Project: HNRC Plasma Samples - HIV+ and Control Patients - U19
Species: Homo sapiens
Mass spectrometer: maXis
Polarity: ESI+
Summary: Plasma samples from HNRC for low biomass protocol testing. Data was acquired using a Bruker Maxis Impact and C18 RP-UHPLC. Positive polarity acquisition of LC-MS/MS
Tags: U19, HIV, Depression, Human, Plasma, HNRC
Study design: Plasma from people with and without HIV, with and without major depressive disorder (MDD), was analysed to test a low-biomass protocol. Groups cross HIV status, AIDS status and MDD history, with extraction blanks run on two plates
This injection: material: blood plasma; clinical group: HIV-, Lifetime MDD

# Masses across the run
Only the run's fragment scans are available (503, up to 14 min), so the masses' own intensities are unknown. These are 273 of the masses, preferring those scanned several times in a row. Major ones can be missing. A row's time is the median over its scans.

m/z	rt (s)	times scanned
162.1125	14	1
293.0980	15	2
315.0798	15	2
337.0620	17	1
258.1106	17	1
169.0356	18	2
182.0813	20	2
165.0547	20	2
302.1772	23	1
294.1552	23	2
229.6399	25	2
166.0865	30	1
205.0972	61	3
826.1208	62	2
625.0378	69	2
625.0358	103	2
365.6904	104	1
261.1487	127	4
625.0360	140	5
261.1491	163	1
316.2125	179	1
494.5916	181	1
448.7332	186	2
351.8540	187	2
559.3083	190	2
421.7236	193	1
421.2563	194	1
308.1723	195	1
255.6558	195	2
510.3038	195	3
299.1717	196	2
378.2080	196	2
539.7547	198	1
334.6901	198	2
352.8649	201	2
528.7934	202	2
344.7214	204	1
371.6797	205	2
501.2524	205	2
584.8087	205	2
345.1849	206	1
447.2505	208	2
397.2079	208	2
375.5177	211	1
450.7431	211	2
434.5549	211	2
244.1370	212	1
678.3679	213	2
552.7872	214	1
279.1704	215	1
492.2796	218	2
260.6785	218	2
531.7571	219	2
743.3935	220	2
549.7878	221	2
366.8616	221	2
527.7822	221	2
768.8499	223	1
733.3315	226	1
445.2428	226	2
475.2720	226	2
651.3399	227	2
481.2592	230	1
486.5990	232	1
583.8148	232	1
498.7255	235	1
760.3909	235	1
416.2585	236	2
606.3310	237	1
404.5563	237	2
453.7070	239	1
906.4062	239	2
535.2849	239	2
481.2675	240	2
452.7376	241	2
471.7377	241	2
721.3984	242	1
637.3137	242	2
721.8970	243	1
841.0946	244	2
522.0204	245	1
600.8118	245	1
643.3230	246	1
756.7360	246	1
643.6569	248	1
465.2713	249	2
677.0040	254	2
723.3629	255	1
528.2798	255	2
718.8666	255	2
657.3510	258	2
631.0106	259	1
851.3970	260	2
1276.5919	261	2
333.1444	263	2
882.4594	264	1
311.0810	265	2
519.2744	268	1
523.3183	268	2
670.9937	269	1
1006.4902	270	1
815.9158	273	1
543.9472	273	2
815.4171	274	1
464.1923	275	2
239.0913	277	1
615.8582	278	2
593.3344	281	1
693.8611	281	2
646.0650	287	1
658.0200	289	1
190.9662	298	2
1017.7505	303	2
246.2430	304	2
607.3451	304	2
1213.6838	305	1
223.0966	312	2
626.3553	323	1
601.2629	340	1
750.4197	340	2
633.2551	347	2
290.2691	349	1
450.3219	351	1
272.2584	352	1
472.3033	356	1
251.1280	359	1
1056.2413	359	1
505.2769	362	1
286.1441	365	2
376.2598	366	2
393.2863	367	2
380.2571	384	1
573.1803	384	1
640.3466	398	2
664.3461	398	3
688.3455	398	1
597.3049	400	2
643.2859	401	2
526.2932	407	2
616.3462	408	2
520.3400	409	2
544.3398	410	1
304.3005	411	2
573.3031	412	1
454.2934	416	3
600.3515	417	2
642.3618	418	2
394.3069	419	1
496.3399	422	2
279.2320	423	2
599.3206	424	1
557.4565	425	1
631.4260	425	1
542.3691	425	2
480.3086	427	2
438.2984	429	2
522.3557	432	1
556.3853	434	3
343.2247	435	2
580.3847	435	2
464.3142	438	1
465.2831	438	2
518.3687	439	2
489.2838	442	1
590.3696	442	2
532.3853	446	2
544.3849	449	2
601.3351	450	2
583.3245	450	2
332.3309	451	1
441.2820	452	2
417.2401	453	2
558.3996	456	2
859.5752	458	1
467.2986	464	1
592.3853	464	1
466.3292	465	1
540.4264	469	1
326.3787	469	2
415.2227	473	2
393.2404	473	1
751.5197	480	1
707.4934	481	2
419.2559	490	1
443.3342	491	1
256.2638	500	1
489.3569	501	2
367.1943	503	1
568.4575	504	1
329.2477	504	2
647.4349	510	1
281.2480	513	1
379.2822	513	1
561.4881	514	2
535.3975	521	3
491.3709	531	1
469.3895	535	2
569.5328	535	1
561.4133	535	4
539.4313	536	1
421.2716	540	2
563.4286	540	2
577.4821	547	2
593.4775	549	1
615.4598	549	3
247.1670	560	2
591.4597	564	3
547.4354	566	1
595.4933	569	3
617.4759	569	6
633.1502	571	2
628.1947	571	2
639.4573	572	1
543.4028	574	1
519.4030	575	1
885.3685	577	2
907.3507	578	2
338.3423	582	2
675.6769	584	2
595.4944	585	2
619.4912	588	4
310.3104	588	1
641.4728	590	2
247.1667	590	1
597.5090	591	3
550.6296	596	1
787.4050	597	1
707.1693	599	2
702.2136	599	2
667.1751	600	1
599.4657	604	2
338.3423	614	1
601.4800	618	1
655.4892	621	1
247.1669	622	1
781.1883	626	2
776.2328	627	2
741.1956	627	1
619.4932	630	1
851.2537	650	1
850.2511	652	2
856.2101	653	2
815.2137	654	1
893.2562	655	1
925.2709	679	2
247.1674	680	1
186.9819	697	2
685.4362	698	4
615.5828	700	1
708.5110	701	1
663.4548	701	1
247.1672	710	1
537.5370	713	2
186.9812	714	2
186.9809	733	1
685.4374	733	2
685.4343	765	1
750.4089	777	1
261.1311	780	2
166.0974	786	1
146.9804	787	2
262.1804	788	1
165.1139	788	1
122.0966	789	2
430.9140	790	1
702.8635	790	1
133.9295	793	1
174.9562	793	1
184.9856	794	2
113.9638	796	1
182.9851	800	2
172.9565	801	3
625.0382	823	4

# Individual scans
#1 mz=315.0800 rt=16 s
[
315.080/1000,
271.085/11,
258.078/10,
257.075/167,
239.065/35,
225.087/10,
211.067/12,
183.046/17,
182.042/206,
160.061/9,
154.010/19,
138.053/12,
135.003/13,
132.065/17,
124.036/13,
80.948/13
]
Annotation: C10H16N2O8, [M+Na]+: EDTA or an isomer (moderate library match). O=C(O)CN(CCN(CC(=O)O)CC(=O)O)CC(=O)O. Class: Organic acids and derivatives / Carboxylic acids and derivatives.
Peak assignments:
- 138.053: C5H9NNaO2+
- 154.010: C4H5NNaO4+
- 182.042: C6H9NNaO4+
- 239.065: C8H12N2NaO5+
- 257.075: C8H14N2NaO6+
- 315.080: precursor

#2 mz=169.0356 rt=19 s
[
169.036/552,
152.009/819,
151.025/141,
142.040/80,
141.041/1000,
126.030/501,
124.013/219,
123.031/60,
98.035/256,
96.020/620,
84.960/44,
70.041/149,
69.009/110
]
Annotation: [M+H]+, C5H4N4O3, O=c1[nH]c(=O)c2[nH]c(=O)[nH]c2[nH]1, Uric acid [level 2]. Compound class: Organoheterocyclic compounds / Imidazopyrimidines.
Peak assignments:
- 69.009: C2HN2O+
- 96.020: C3H2N3O+
- 98.035: C3H4N3O+
- 123.031: C4H3N4O+
- 124.013: C4H2N3O2+
- 126.030: C4H4N3O2+
- 141.041: C4H5N4O2+
- 151.025: C5H3N4O2+
- 169.036: precursor

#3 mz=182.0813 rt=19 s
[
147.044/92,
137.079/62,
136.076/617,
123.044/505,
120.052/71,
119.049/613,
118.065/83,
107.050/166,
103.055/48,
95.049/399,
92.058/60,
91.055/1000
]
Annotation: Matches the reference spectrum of Tyrosine. Formula C9H11NO3, ion [M+H]+, structure NC(Cc1ccc(O)cc1)C(=O)O.
Peak assignments:
- 91.055: C7H7+ benzyl/tropylium
- 95.049: C6H7O+
- 103.055: C8H7+
- 107.050: C7H7O+ hydroxybenzyl
- 118.065: C8H8N+
- 119.049: C8H7O+
- 123.044: C7H7O2+
- 136.076: C8H10NO+ tyrosine immonium
- 147.044: C9H7O2+

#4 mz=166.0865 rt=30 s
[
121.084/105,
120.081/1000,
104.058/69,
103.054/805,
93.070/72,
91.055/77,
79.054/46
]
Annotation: [M+H]+ of Phenylalanine (C9H11NO2); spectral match. NC(Cc1ccccc1)C(=O)O.
Peak assignments:
- 79.054: C6H7+
- 91.055: C7H7+ benzyl/tropylium
- 93.070: C7H9+
- 103.054: C8H7+
- 120.081: C8H10N+ phenylalanine immonium

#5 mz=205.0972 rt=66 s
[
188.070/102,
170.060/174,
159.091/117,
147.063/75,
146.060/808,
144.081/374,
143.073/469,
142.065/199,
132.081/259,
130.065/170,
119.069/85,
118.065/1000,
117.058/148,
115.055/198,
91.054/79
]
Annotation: [M+H]+ of Tryptophan (C11H12N2O2); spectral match. C(c1c[nH]c2ccccc12)C(N)C(=O)O. Class: Organoheterocyclic compounds / Indoles and derivatives.
Peak assignments:
- 91.054: C7H7+
- 115.055: C9H7+
- 117.058: C8H7N+•
- 118.065: C8H8N+
- 130.065: C9H8N+ indolylmethyl (quinolinium)
- 132.081: C9H10N+
- 142.065: C10H8N+
- 143.073: C10H9N+•
- 144.081: C10H10N+
- 146.060: C9H8NO+
- 159.091: C10H11N2+ tryptophan immonium
- 170.060: C11H8NO+
- 188.070: C11H10NO2+

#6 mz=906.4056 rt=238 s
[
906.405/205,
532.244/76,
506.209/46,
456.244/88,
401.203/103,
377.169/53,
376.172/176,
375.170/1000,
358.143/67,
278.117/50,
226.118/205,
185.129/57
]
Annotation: Tentatively CSCCC(NC(=O)C(CCC(N)=O)NC(=O)C1CCCN1C(=O)C(CCSC)NC(=O)C(CC(=O)O)NC(=O)C(NC(=O)C(CC(C)C)NC(=O)C(C)N)C(C)O)C(=O)O or a related isomer (C37H63N9O13S2, [M+H]+). Confidence 0.52.
Peak assignments:
- 185.129: C9H17N2O2+
- 226.118: C10H16N3O3+
- 906.405: precursor
Possible structures for C37H63N9O13S2 [M+H]+ (probability):
- CSCCC(NC(=O)C(CCC(N)=O)NC(=O)C1CCCN1C(=O)C(CCSC)NC(=O)C(CC(=O)O)NC(=O)C(NC(=O)C(CC(C)C)NC(=O)C(C)N)C(C)O)C(=O)O, p=0.40
- CSCCC(NC(=O)C(CCC(N)=O)NC(=O)C1CCCN1C(=O)C(CCSC)NC(=O)C(CC(=O)O)NC(=O)C(NC(=O)C(C)NC(=O)C(N)CC(C)C)C(C)O)C(=O)O (in silico), p=0.03
- something else, p=0.57

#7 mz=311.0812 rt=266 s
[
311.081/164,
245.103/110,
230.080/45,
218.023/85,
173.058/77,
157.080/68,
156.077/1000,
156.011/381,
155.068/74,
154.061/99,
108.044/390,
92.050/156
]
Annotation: [M+H]+ of C12H14N4O4S, probably Sulfadimethoxine, COc1cc(NS(=O)(=O)c2ccc(N)cc2)nc(OC)n1. Confidence 0.79.
Peak assignments:
- 92.050: C6H6N+
- 108.044: C6H6NO+
- 154.061: C6H8N3O2+
- 156.011: C6H6NO2S+
- 156.077: C6H10N3O2+
- 218.023: C6H8N3O4S+
- 245.103: C12H13N4O2+
- 311.081: precursor
Possible structures for C12H14N4O4S [M+H]+ (probability):
- Sulfadimethoxine, COc1cc(NS(=O)(=O)c2ccc(N)cc2)nc(OC)n1, p=0.79
- sulphamoprine, COc1cc(OC)nc(NS(=O)(=O)c2ccc(N)cc2)n1, p=0.09
- Sulfadoxine, COc1ncnc(NS(=O)(=O)c2ccc(N)cc2)c1OC, p=0.05
- something else, p=0.07

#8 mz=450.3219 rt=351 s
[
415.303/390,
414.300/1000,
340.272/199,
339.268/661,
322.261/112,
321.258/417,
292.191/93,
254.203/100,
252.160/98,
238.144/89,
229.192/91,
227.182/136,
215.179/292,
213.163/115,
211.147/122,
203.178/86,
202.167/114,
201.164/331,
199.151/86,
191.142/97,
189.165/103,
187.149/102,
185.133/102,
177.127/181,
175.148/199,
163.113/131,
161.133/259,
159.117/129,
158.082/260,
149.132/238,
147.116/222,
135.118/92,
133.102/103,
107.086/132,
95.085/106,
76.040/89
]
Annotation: [M+H]+ of C26H43NO5: glycodeoxycholic acid, CC(CCC(=O)NCC(=O)O)C1CCC2C3CCC4CC(O)CCC4(C)C3CC(O)C12C, or an isomer much like it. Confidence 0.97. Class: Steroids and steroid derivatives.
Peak assignments:
- 95.085: C7H11+
- 107.086: C8H11+
- 133.102: C10H13+
- 135.118: C10H15+
- 147.116: C11H15+
- 149.132: C11H17+
- 158.082: C7H12NO3+
- 159.117: C12H15+
- 161.133: C12H17+
- 163.113: C11H15O+
- 175.148: C13H19+
- 177.127: C12H17O+
- 185.133: C14H17+
- 187.149: C14H19+
- 189.165: C14H21+
- 191.142: C13H19O+
- 201.164: C15H21+
- 215.179: C16H23+
- 238.144: C13H20NO3+
- 252.160: C14H22NO3+
- 254.203: C19H26+•
- 292.191: C17H26NO3+
- 321.258: C24H33+
- 339.268: C24H35O+
- 414.300: C26H40NO3+
Possible structures for C26H43NO5 [M+H]+ (probability):
- glycodeoxycholic acid, CC(CCC(=O)NCC(=O)O)C1CCC2C3CCC4CC(O)CCC4(C)C3CC(O)C12C, p=0.48
- Glycoursodeoxycholic acid, CC(CCC(=O)NCC(=O)O)C1CCC2C3C(O)CC4CC(O)CCC4(C)C3CCC12C, p=0.11
- Glycohyodeoxycholic acid, CC(CCC(=O)NCC(=O)O)C1CCC2C3CC(O)C4CC(O)CCC4(C)C3CCC12C, p=0.05
- something else, p=0.36

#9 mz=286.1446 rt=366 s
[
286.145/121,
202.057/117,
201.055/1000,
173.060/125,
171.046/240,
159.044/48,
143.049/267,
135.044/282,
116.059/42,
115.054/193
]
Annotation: Putatively Piperine (C17H19NO3, [M+H]+): O=C(C=CC=Cc1ccc2c(c1)OCO2)N1CCCCC1. Belongs to Alkaloids and derivatives.
Peak assignments:
- 115.054: C9H7+
- 135.044: C8H7O2+
- 143.049: C10H7O+
- 159.044: C10H7O2+
- 173.060: C11H9O2+
- 201.055: C12H9O3+
- 286.145: precursor

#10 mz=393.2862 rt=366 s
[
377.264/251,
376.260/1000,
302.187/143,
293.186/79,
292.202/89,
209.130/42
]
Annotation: Tentatively CC(C)(C)C(=O)Nc1cc(NC(=O)C(C)(C)C)cc(NC(=O)C(C)(C)C)c1 (C21H33N3O3, [M+NH4]+). Confidence 0.67. Class: Benzene and substituted derivatives.
Peak assignments:
- 292.202: C16H26N3O2+
- 293.186: C16H25N2O3+
- 302.187: C19H26O3+•
- 376.260: C21H34N3O3+
Possible structures for C21H33N3O3 [M+NH4]+ (probability):
- CC(C)(C)C(=O)Nc1cc(NC(=O)C(C)(C)C)cc(NC(=O)C(C)(C)C)c1, p=0.67
- N-[3,5-bis(2-methylbutanoylamino)phenyl]-2-methylbutanamide, CCC(C)C(=O)Nc1cc(NC(=O)C(C)CC)cc(NC(=O)C(C)CC)c1, p=0.05
- something else, p=0.28

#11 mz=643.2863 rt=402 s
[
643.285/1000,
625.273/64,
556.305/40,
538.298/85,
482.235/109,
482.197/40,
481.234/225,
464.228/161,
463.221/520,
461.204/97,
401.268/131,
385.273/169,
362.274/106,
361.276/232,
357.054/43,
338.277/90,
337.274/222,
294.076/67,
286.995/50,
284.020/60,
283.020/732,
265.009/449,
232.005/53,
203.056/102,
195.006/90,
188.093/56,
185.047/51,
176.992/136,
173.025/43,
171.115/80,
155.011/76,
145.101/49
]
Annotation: Tentatively the lipid LPI 20:4 (C29H49O12P, [M+Na]+). Confidence 0.56.
Peak assignments:
- 145.101: C11H13+
- 176.992: C3H7NaO5P+
- 265.009: C6H11NaO8P+
- 283.020: C6H13NaO9P+
- 337.274: C21H37O3+
- 463.221: C23H37NaO6P+
- 625.273: C29H47NaO11P+
- 643.285: precursor

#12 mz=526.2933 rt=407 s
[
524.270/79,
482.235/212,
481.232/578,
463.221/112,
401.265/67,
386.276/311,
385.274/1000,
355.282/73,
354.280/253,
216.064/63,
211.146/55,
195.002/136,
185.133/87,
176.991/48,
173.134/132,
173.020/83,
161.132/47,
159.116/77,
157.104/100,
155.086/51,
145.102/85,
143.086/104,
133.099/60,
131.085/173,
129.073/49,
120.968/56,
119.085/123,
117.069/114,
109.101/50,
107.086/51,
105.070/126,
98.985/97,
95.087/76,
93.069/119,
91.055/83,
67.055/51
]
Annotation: Lipid: LPE 22:6 (C27H44NO7P, [M+H]+). The chain is known only by its carbons and double bonds.
Peak assignments:
- 67.055: C5H7+
- 91.055: C7H7+
- 98.985: H4O4P+
- 105.070: C8H9+
- 107.086: C8H11+
- 109.101: C8H13+
- 117.069: C9H9+
- 119.085: C9H11+
- 120.968: C2H2O4P+
- 131.085: C10H11+
- 143.086: C11H11+
- 145.102: C11H13+
- 155.086: C12H11+
- 159.116: C12H15+
- 161.132: C12H17+
- 173.020: C3H10O6P+
- 185.133: C14H17+
- 211.146: C9H24O3P+
- 216.064: C5H15NO6P+
- 354.280: C24H36NO+
- 385.274: C25H37O3+

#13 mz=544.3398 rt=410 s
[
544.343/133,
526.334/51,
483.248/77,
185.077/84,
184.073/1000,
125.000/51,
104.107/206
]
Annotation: Level 3: LPC 20:4 | C28H50NO7P | [M+H]+.
Peak assignments:
- 104.107: C5H14NO+
- 125.000: C2H6O4P+
- 184.073: C5H15NO4P+
- 544.343: precursor

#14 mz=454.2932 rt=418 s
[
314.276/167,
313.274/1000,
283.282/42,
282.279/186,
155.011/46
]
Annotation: Level 3: LPE 16:0 | C21H44NO7P | [M+H]+.
Peak assignments:
- 155.011: C3H8O5P+
- 282.279: C18H36NO+
- 313.274: C19H37O3+

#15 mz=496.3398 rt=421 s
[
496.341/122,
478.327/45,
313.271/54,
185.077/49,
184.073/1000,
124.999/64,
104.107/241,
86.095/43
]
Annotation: [M+H]+ of LPC 16:0, C24H50NO7P (rule-based lipid annotation).
Peak assignments:
- 104.107: C5H14NO+
- 124.999: C2H6O4P+
- 184.073: C5H15NO4P+
- 496.341: precursor

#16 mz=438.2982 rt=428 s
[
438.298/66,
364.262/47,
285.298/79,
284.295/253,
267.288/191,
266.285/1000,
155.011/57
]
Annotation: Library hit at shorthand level: LPE O-16:1 | C21H44NO6P | [M+H]+.
Peak assignments:
- 155.011: C3H8O5P+
- 266.285: C18H36N+
- 284.295: C18H38NO+
- 364.262: C18H39NO4P+
- 438.298: precursor

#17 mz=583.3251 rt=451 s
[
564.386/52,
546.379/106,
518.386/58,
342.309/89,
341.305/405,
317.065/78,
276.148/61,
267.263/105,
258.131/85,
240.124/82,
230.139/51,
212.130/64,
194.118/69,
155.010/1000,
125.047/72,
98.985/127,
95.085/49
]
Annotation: Tentatively the lipid LPI 18:0 (C27H53O12P, [M+H-H2O]+). Confidence 0.68.
Peak assignments:
- 95.085: C7H11+
- 98.985: H4O4P+
- 155.010: C3H8O5P+
- 341.305: C21H41O3+

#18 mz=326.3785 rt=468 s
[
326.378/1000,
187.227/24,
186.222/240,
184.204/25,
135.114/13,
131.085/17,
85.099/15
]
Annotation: [M]+ of C22H48N: Didecyl-dimethylammonium, CCCCCCCCCC[N+](C)(C)CCCCCCCCCC, or an isomer much like it. Confidence 0.96. Class: Organonitrogen compounds.
Peak assignments:
- 186.222: C12H28N+
- 326.378: precursor

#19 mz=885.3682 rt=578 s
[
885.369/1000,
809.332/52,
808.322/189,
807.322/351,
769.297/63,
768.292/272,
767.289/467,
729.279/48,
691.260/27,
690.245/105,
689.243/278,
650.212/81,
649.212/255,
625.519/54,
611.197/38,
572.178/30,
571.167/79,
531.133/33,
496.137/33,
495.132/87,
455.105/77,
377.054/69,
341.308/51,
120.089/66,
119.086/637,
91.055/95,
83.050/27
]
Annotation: Tentatively CC(C)(c1ccccc1)c1ccc(OP2(=O)OCC3(CO2)COP(=O)(Oc2ccc(C(C)(C)c4ccccc4)cc2C(C)(C)c2ccccc2)OC3)c(C(C)(C)c2ccccc2)c1 (C53H58O8P2, [M+H]+). Confidence 0.55.
Peak assignments:
- 91.055: C7H7+
- 119.086: C9H11+
- 377.054: C14H19O8P2+
- 455.105: C27H20O5P+
- 495.132: C23H29O8P2+
- 531.133: C26H29O8P2+
- 650.212: C42H36O3P2+•
- 767.289: C44H49O8P2+
- 768.292: C51H46O3P2+•
- 807.322: C47H53O8P2+
- 885.369: precursor
Possible structures for C53H58O8P2 [M+H]+ (probability):
- CC(C)(c1ccccc1)c1ccc(OP2(=O)OCC3(CO2)COP(=O)(Oc2ccc(C(C)(C)c4ccccc4)cc2C(C)(C)c2ccccc2)OC3)c(C(C)(C)c2ccccc2)c1, p=0.55
- something else, p=0.45

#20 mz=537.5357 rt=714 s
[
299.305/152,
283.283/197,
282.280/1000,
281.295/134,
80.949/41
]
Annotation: Tentatively N-[2-(hexadecanoylamino)ethyl]hexadecanamide, CCCCCCCCCCCCCCCC(=O)NCCNC(=O)CCCCCCCCCCCCCCC or a related isomer (C34H68N2O2, [M+H]+). Confidence 0.67. Class: Fatty Acyls. A better scan would help confirm this.
Peak assignments:
- 281.295: C18H37N2+
- 282.280: C18H36NO+
- 299.305: C18H39N2O+

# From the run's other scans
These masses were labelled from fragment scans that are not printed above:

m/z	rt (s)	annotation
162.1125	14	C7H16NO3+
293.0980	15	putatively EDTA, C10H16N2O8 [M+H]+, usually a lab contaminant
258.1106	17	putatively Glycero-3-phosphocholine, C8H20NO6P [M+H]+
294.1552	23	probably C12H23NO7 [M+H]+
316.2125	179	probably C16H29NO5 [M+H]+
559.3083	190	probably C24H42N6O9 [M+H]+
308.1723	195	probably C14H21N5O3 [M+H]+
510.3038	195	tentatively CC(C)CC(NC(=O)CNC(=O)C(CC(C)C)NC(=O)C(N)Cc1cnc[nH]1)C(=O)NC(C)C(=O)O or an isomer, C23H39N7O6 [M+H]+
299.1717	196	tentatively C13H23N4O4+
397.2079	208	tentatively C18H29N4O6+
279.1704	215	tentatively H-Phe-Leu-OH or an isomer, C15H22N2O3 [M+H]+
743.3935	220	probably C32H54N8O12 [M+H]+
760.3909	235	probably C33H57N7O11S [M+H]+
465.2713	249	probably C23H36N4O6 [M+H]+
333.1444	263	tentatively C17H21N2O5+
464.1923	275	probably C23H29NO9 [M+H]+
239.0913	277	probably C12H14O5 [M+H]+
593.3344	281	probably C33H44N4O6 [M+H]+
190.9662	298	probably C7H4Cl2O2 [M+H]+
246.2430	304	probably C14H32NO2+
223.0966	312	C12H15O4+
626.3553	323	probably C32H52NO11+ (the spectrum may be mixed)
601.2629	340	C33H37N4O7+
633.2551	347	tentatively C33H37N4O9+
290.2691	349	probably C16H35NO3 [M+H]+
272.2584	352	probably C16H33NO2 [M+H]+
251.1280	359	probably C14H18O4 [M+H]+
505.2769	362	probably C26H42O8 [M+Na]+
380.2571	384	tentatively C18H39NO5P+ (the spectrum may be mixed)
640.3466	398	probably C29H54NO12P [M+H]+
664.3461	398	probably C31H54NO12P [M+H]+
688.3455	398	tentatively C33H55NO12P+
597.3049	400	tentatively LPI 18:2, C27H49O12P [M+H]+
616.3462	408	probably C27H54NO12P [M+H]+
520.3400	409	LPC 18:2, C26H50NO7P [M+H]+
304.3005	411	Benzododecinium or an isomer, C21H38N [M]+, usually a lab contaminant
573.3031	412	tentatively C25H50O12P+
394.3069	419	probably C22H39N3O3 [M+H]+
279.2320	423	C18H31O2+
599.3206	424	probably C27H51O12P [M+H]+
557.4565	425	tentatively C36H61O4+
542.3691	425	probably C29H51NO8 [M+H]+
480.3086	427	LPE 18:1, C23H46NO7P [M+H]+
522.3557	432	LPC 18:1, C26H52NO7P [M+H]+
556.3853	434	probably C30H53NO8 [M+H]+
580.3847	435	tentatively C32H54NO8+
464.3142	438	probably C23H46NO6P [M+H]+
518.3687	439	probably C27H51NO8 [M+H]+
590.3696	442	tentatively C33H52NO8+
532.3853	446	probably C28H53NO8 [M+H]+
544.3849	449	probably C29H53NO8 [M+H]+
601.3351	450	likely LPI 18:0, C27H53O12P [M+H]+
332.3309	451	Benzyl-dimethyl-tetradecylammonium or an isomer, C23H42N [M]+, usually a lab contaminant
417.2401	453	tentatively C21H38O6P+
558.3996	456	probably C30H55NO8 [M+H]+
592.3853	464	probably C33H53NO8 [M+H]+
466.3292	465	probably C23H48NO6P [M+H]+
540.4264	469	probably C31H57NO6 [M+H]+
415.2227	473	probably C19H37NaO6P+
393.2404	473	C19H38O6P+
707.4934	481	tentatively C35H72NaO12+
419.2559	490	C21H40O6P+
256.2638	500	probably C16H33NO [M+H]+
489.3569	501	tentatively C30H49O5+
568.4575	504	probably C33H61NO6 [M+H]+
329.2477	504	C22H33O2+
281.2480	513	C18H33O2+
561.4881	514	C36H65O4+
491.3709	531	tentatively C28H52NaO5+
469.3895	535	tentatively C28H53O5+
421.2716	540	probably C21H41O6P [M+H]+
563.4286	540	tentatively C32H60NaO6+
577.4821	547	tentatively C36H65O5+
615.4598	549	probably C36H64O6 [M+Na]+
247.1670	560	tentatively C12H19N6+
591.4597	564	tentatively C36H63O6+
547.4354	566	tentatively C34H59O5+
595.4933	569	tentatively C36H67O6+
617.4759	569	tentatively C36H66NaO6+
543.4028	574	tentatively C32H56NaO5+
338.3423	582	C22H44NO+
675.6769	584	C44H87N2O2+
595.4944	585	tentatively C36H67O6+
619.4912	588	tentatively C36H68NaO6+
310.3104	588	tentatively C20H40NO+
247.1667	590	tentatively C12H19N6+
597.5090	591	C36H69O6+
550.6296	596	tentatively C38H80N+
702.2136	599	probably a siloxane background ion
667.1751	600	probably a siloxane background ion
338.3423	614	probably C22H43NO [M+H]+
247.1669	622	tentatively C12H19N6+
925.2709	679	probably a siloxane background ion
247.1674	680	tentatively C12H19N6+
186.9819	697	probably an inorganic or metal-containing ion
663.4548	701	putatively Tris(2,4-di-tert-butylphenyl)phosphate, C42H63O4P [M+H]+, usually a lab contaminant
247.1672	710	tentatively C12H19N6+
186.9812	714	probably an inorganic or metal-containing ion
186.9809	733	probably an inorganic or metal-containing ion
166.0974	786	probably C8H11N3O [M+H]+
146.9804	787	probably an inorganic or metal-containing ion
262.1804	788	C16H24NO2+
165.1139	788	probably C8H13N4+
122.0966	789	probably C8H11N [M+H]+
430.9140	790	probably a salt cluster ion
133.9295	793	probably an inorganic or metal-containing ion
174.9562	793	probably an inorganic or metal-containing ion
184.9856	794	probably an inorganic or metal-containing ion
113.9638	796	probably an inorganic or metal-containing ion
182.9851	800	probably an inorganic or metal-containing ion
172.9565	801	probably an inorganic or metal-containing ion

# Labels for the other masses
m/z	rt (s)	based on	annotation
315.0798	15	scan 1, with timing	probably [M+Na]+ of the molecule that gives 293.0980 (putatively EDTA), usually a lab contaminant
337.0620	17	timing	probably [M+2Na-H]+ of the molecule that gives 293.0980 (putatively EDTA), usually a lab contaminant
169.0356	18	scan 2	putatively Uric acid, C5H4N4O3 [M+H]+
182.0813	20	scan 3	putatively Tyrosine, C9H11NO3 [M+H]+
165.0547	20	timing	probably [M+H-NH3]+ of the molecule that gives 182.0813 (putatively Tyrosine)
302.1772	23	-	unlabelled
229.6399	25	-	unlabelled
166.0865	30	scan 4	putatively Phenylalanine, C9H11NO2 [M+H]+
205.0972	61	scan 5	putatively Tryptophan, C11H12N2O2 [M+H]+
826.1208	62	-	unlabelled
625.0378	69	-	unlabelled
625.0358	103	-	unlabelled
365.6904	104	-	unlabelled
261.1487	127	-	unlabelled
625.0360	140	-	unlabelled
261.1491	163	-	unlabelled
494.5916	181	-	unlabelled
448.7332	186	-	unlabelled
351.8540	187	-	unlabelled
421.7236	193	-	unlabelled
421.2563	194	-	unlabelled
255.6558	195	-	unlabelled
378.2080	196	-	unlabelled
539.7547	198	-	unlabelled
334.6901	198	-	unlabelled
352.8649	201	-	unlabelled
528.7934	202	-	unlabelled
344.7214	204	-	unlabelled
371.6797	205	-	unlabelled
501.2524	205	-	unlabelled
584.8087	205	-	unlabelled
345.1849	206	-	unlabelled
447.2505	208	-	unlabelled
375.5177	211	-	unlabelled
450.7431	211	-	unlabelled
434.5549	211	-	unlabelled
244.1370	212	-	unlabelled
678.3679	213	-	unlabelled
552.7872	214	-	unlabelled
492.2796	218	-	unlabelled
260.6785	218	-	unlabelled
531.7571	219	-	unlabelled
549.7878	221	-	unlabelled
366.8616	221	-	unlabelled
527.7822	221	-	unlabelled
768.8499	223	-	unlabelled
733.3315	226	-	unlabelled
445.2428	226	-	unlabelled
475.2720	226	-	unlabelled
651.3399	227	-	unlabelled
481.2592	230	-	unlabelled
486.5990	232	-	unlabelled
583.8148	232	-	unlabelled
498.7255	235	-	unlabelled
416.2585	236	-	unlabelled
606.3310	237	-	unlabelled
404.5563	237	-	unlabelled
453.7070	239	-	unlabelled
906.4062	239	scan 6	tentatively CSCCC(NC(=O)C(CCC(N)=O)NC(=O)C1CCCN1C(=O)C(CCSC)NC(=O)C(CC(=O)O)NC(=O)C(NC(=O)C(CC(C)C)NC(=O)C(C)N)C(C)O)C(=O)O or an isomer, C37H63N9O13S2 [M+H]+
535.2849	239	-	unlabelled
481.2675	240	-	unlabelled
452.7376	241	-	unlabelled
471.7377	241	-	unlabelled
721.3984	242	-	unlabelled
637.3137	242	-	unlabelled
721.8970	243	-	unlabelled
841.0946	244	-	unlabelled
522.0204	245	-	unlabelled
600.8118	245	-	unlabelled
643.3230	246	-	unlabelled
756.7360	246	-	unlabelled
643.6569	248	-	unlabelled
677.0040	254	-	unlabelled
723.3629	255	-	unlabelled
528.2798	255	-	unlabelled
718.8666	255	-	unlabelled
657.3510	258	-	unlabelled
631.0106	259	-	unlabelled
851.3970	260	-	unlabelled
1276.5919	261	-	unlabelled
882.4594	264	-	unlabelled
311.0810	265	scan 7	likely Sulfadimethoxine, C12H14N4O4S [M+H]+, often an added standard
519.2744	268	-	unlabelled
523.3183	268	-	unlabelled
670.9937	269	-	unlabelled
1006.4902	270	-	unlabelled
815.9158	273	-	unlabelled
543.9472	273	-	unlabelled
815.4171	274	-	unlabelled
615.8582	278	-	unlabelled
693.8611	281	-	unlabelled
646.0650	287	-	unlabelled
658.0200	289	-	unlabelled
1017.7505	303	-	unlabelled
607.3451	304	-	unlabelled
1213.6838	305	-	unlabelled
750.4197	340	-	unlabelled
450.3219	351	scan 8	glycodeoxycholic acid or an isomer, C26H43NO5 [M+H]+
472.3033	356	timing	probably [M+Na]+ of the molecule that gives 450.3219 (glycodeoxycholic acid or an isomer)
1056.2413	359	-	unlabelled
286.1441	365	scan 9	putatively Piperine, C17H19NO3 [M+H]+
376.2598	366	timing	probably [M+H]+ of the molecule that gives 393.2863 (C21H33N3O3), usually a lab contaminant
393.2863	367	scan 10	tentatively CC(C)(C)C(=O)Nc1cc(NC(=O)C(C)(C)C)cc(NC(=O)C(C)(C)C)c1, C21H33N3O3 [M+NH4]+, usually a lab contaminant
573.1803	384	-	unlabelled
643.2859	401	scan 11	tentatively LPI 20:4, C29H49O12P [M+Na]+
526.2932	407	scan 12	LPE 22:6, C27H44NO7P [M+H]+
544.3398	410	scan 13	LPC 20:4, C28H50NO7P [M+H]+
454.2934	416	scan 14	LPE 16:0, C21H44NO7P [M+H]+
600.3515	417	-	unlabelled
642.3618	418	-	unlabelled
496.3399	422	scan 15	LPC 16:0, C24H50NO7P [M+H]+
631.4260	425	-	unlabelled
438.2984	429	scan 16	putatively LPE O-16:1, C21H44NO6P [M+H]+
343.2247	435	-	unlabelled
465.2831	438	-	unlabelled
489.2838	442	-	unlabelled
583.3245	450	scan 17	tentatively LPI 18:0, C27H53O12P [M+H-H2O]+
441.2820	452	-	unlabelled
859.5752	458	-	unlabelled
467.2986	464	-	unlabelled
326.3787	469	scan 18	Didecyl-dimethylammonium or an isomer, C22H48N [M]+, usually a lab contaminant
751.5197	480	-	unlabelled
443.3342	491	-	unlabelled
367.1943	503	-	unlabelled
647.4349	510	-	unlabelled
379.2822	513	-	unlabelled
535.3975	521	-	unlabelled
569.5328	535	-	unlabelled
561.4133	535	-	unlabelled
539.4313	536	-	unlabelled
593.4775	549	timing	probably [M+H]+ of the molecule that gives 615.4598 (C36H64O6)
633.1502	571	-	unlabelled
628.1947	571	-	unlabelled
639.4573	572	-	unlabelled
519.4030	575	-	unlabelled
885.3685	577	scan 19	tentatively CC(C)(c1ccccc1)c1ccc(OP2(=O)OCC3(CO2)COP(=O)(Oc2ccc(C(C)(C)c4ccccc4)cc2C(C)(C)c2ccccc2)OC3)c(C(C)(C)c2ccccc2)c1, C53H58O8P2 [M+H]+, usually a lab contaminant
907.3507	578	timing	probably [M+Na]+ of the molecule that gives 885.3685 (C53H58O8P2), usually a lab contaminant
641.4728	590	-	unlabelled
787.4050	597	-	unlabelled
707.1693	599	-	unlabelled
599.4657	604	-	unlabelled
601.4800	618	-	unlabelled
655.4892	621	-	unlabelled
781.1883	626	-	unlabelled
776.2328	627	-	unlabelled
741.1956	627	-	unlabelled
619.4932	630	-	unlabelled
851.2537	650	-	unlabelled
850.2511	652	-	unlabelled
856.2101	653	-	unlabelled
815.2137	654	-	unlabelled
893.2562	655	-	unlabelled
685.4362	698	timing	probably [M+Na]+ of the molecule that gives 663.4548 (putatively Tris(2,4-di-tert-butylphenyl)phosphate), usually a lab contaminant
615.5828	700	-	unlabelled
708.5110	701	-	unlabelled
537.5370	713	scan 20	tentatively N-[2-(hexadecanoylamino)ethyl]hexadecanamide or an isomer, C34H68N2O2 [M+H]+, usually a lab contaminant
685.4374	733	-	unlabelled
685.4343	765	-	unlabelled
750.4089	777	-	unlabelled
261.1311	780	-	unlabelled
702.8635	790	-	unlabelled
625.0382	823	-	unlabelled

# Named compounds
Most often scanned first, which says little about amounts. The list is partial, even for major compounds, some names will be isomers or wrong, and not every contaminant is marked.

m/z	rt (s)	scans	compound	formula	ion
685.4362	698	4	putatively Tris(2,4-di-tert-butylphenyl)phosphate, usually a lab contaminant	C42H63O4P	probably [M+Na]+
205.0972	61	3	putatively Tryptophan	C11H12N2O2	[M+H]+
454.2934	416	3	LPE 16:0	C21H44NO7P	[M+H]+
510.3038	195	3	tentatively CC(C)CC(NC(=O)CNC(=O)C(CC(C)C)NC(=O)C(N)Cc1cnc[nH]1)C(=O)NC(C)C(=O)O or an isomer	C23H39N7O6	[M+H]+
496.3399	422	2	LPC 16:0	C24H50NO7P	[M+H]+
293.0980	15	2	putatively EDTA, usually a lab contaminant	C10H16N2O8	[M+H]+
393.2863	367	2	tentatively CC(C)(C)C(=O)Nc1cc(NC(=O)C(C)(C)C)cc(NC(=O)C(C)(C)C)c1, usually a lab contaminant	C21H33N3O3	[M+NH4]+
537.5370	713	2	tentatively N-[2-(hexadecanoylamino)ethyl]hexadecanamide or an isomer, usually a lab contaminant	C34H68N2O2	[M+H]+
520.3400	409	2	LPC 18:2	C26H50NO7P	[M+H]+
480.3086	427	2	LPE 18:1	C23H46NO7P	[M+H]+
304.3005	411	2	Benzododecinium or an isomer, usually a lab contaminant	C21H38N	[M]+
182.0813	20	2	putatively Tyrosine	C9H11NO3	[M+H]+
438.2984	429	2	putatively LPE O-16:1	C21H44NO6P	[M+H]+
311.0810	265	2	likely Sulfadimethoxine, often an added standard	C12H14N4O4S	[M+H]+
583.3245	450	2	tentatively LPI 18:0	C27H53O12P	[M+H-H2O]+
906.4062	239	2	tentatively CSCCC(NC(=O)C(CCC(N)=O)NC(=O)C1CCCN1C(=O)C(CCSC)NC(=O)C(CC(=O)O)NC(=O)C(NC(=O)C(CC(C)C)NC(=O)C(C)N)C(C)O)C(=O)O or an isomer	C37H63N9O13S2	[M+H]+
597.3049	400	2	tentatively LPI 18:2	C27H49O12P	[M+H]+
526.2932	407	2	LPE 22:6	C27H44NO7P	[M+H]+
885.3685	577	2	tentatively CC(C)(c1ccccc1)c1ccc(OP2(=O)OCC3(CO2)COP(=O)(Oc2ccc(C(C)(C)c4ccccc4)cc2C(C)(C)c2ccccc2)OC3)c(C(C)(C)c2ccccc2)c1, usually a lab contaminant	C53H58O8P2	[M+H]+
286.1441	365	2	putatively Piperine	C17H19NO3	[M+H]+
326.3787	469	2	Didecyl-dimethylammonium or an isomer, usually a lab contaminant	C22H48N	[M]+
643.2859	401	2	tentatively LPI 20:4	C29H49O12P	[M+Na]+
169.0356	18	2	putatively Uric acid	C5H4N4O3	[M+H]+
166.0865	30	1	putatively Phenylalanine	C9H11NO2	[M+H]+
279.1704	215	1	tentatively H-Phe-Leu-OH or an isomer	C15H22N2O3	[M+H]+
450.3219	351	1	glycodeoxycholic acid or an isomer	C26H43NO5	[M+H]+
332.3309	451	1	Benzyl-dimethyl-tetradecylammonium or an isomer, usually a lab contaminant	C23H42N	[M]+
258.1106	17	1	putatively Glycero-3-phosphocholine	C8H20NO6P	[M+H]+
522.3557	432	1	LPC 18:1	C26H52NO7P	[M+H]+
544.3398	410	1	LPC 20:4	C28H50NO7P	[M+H]+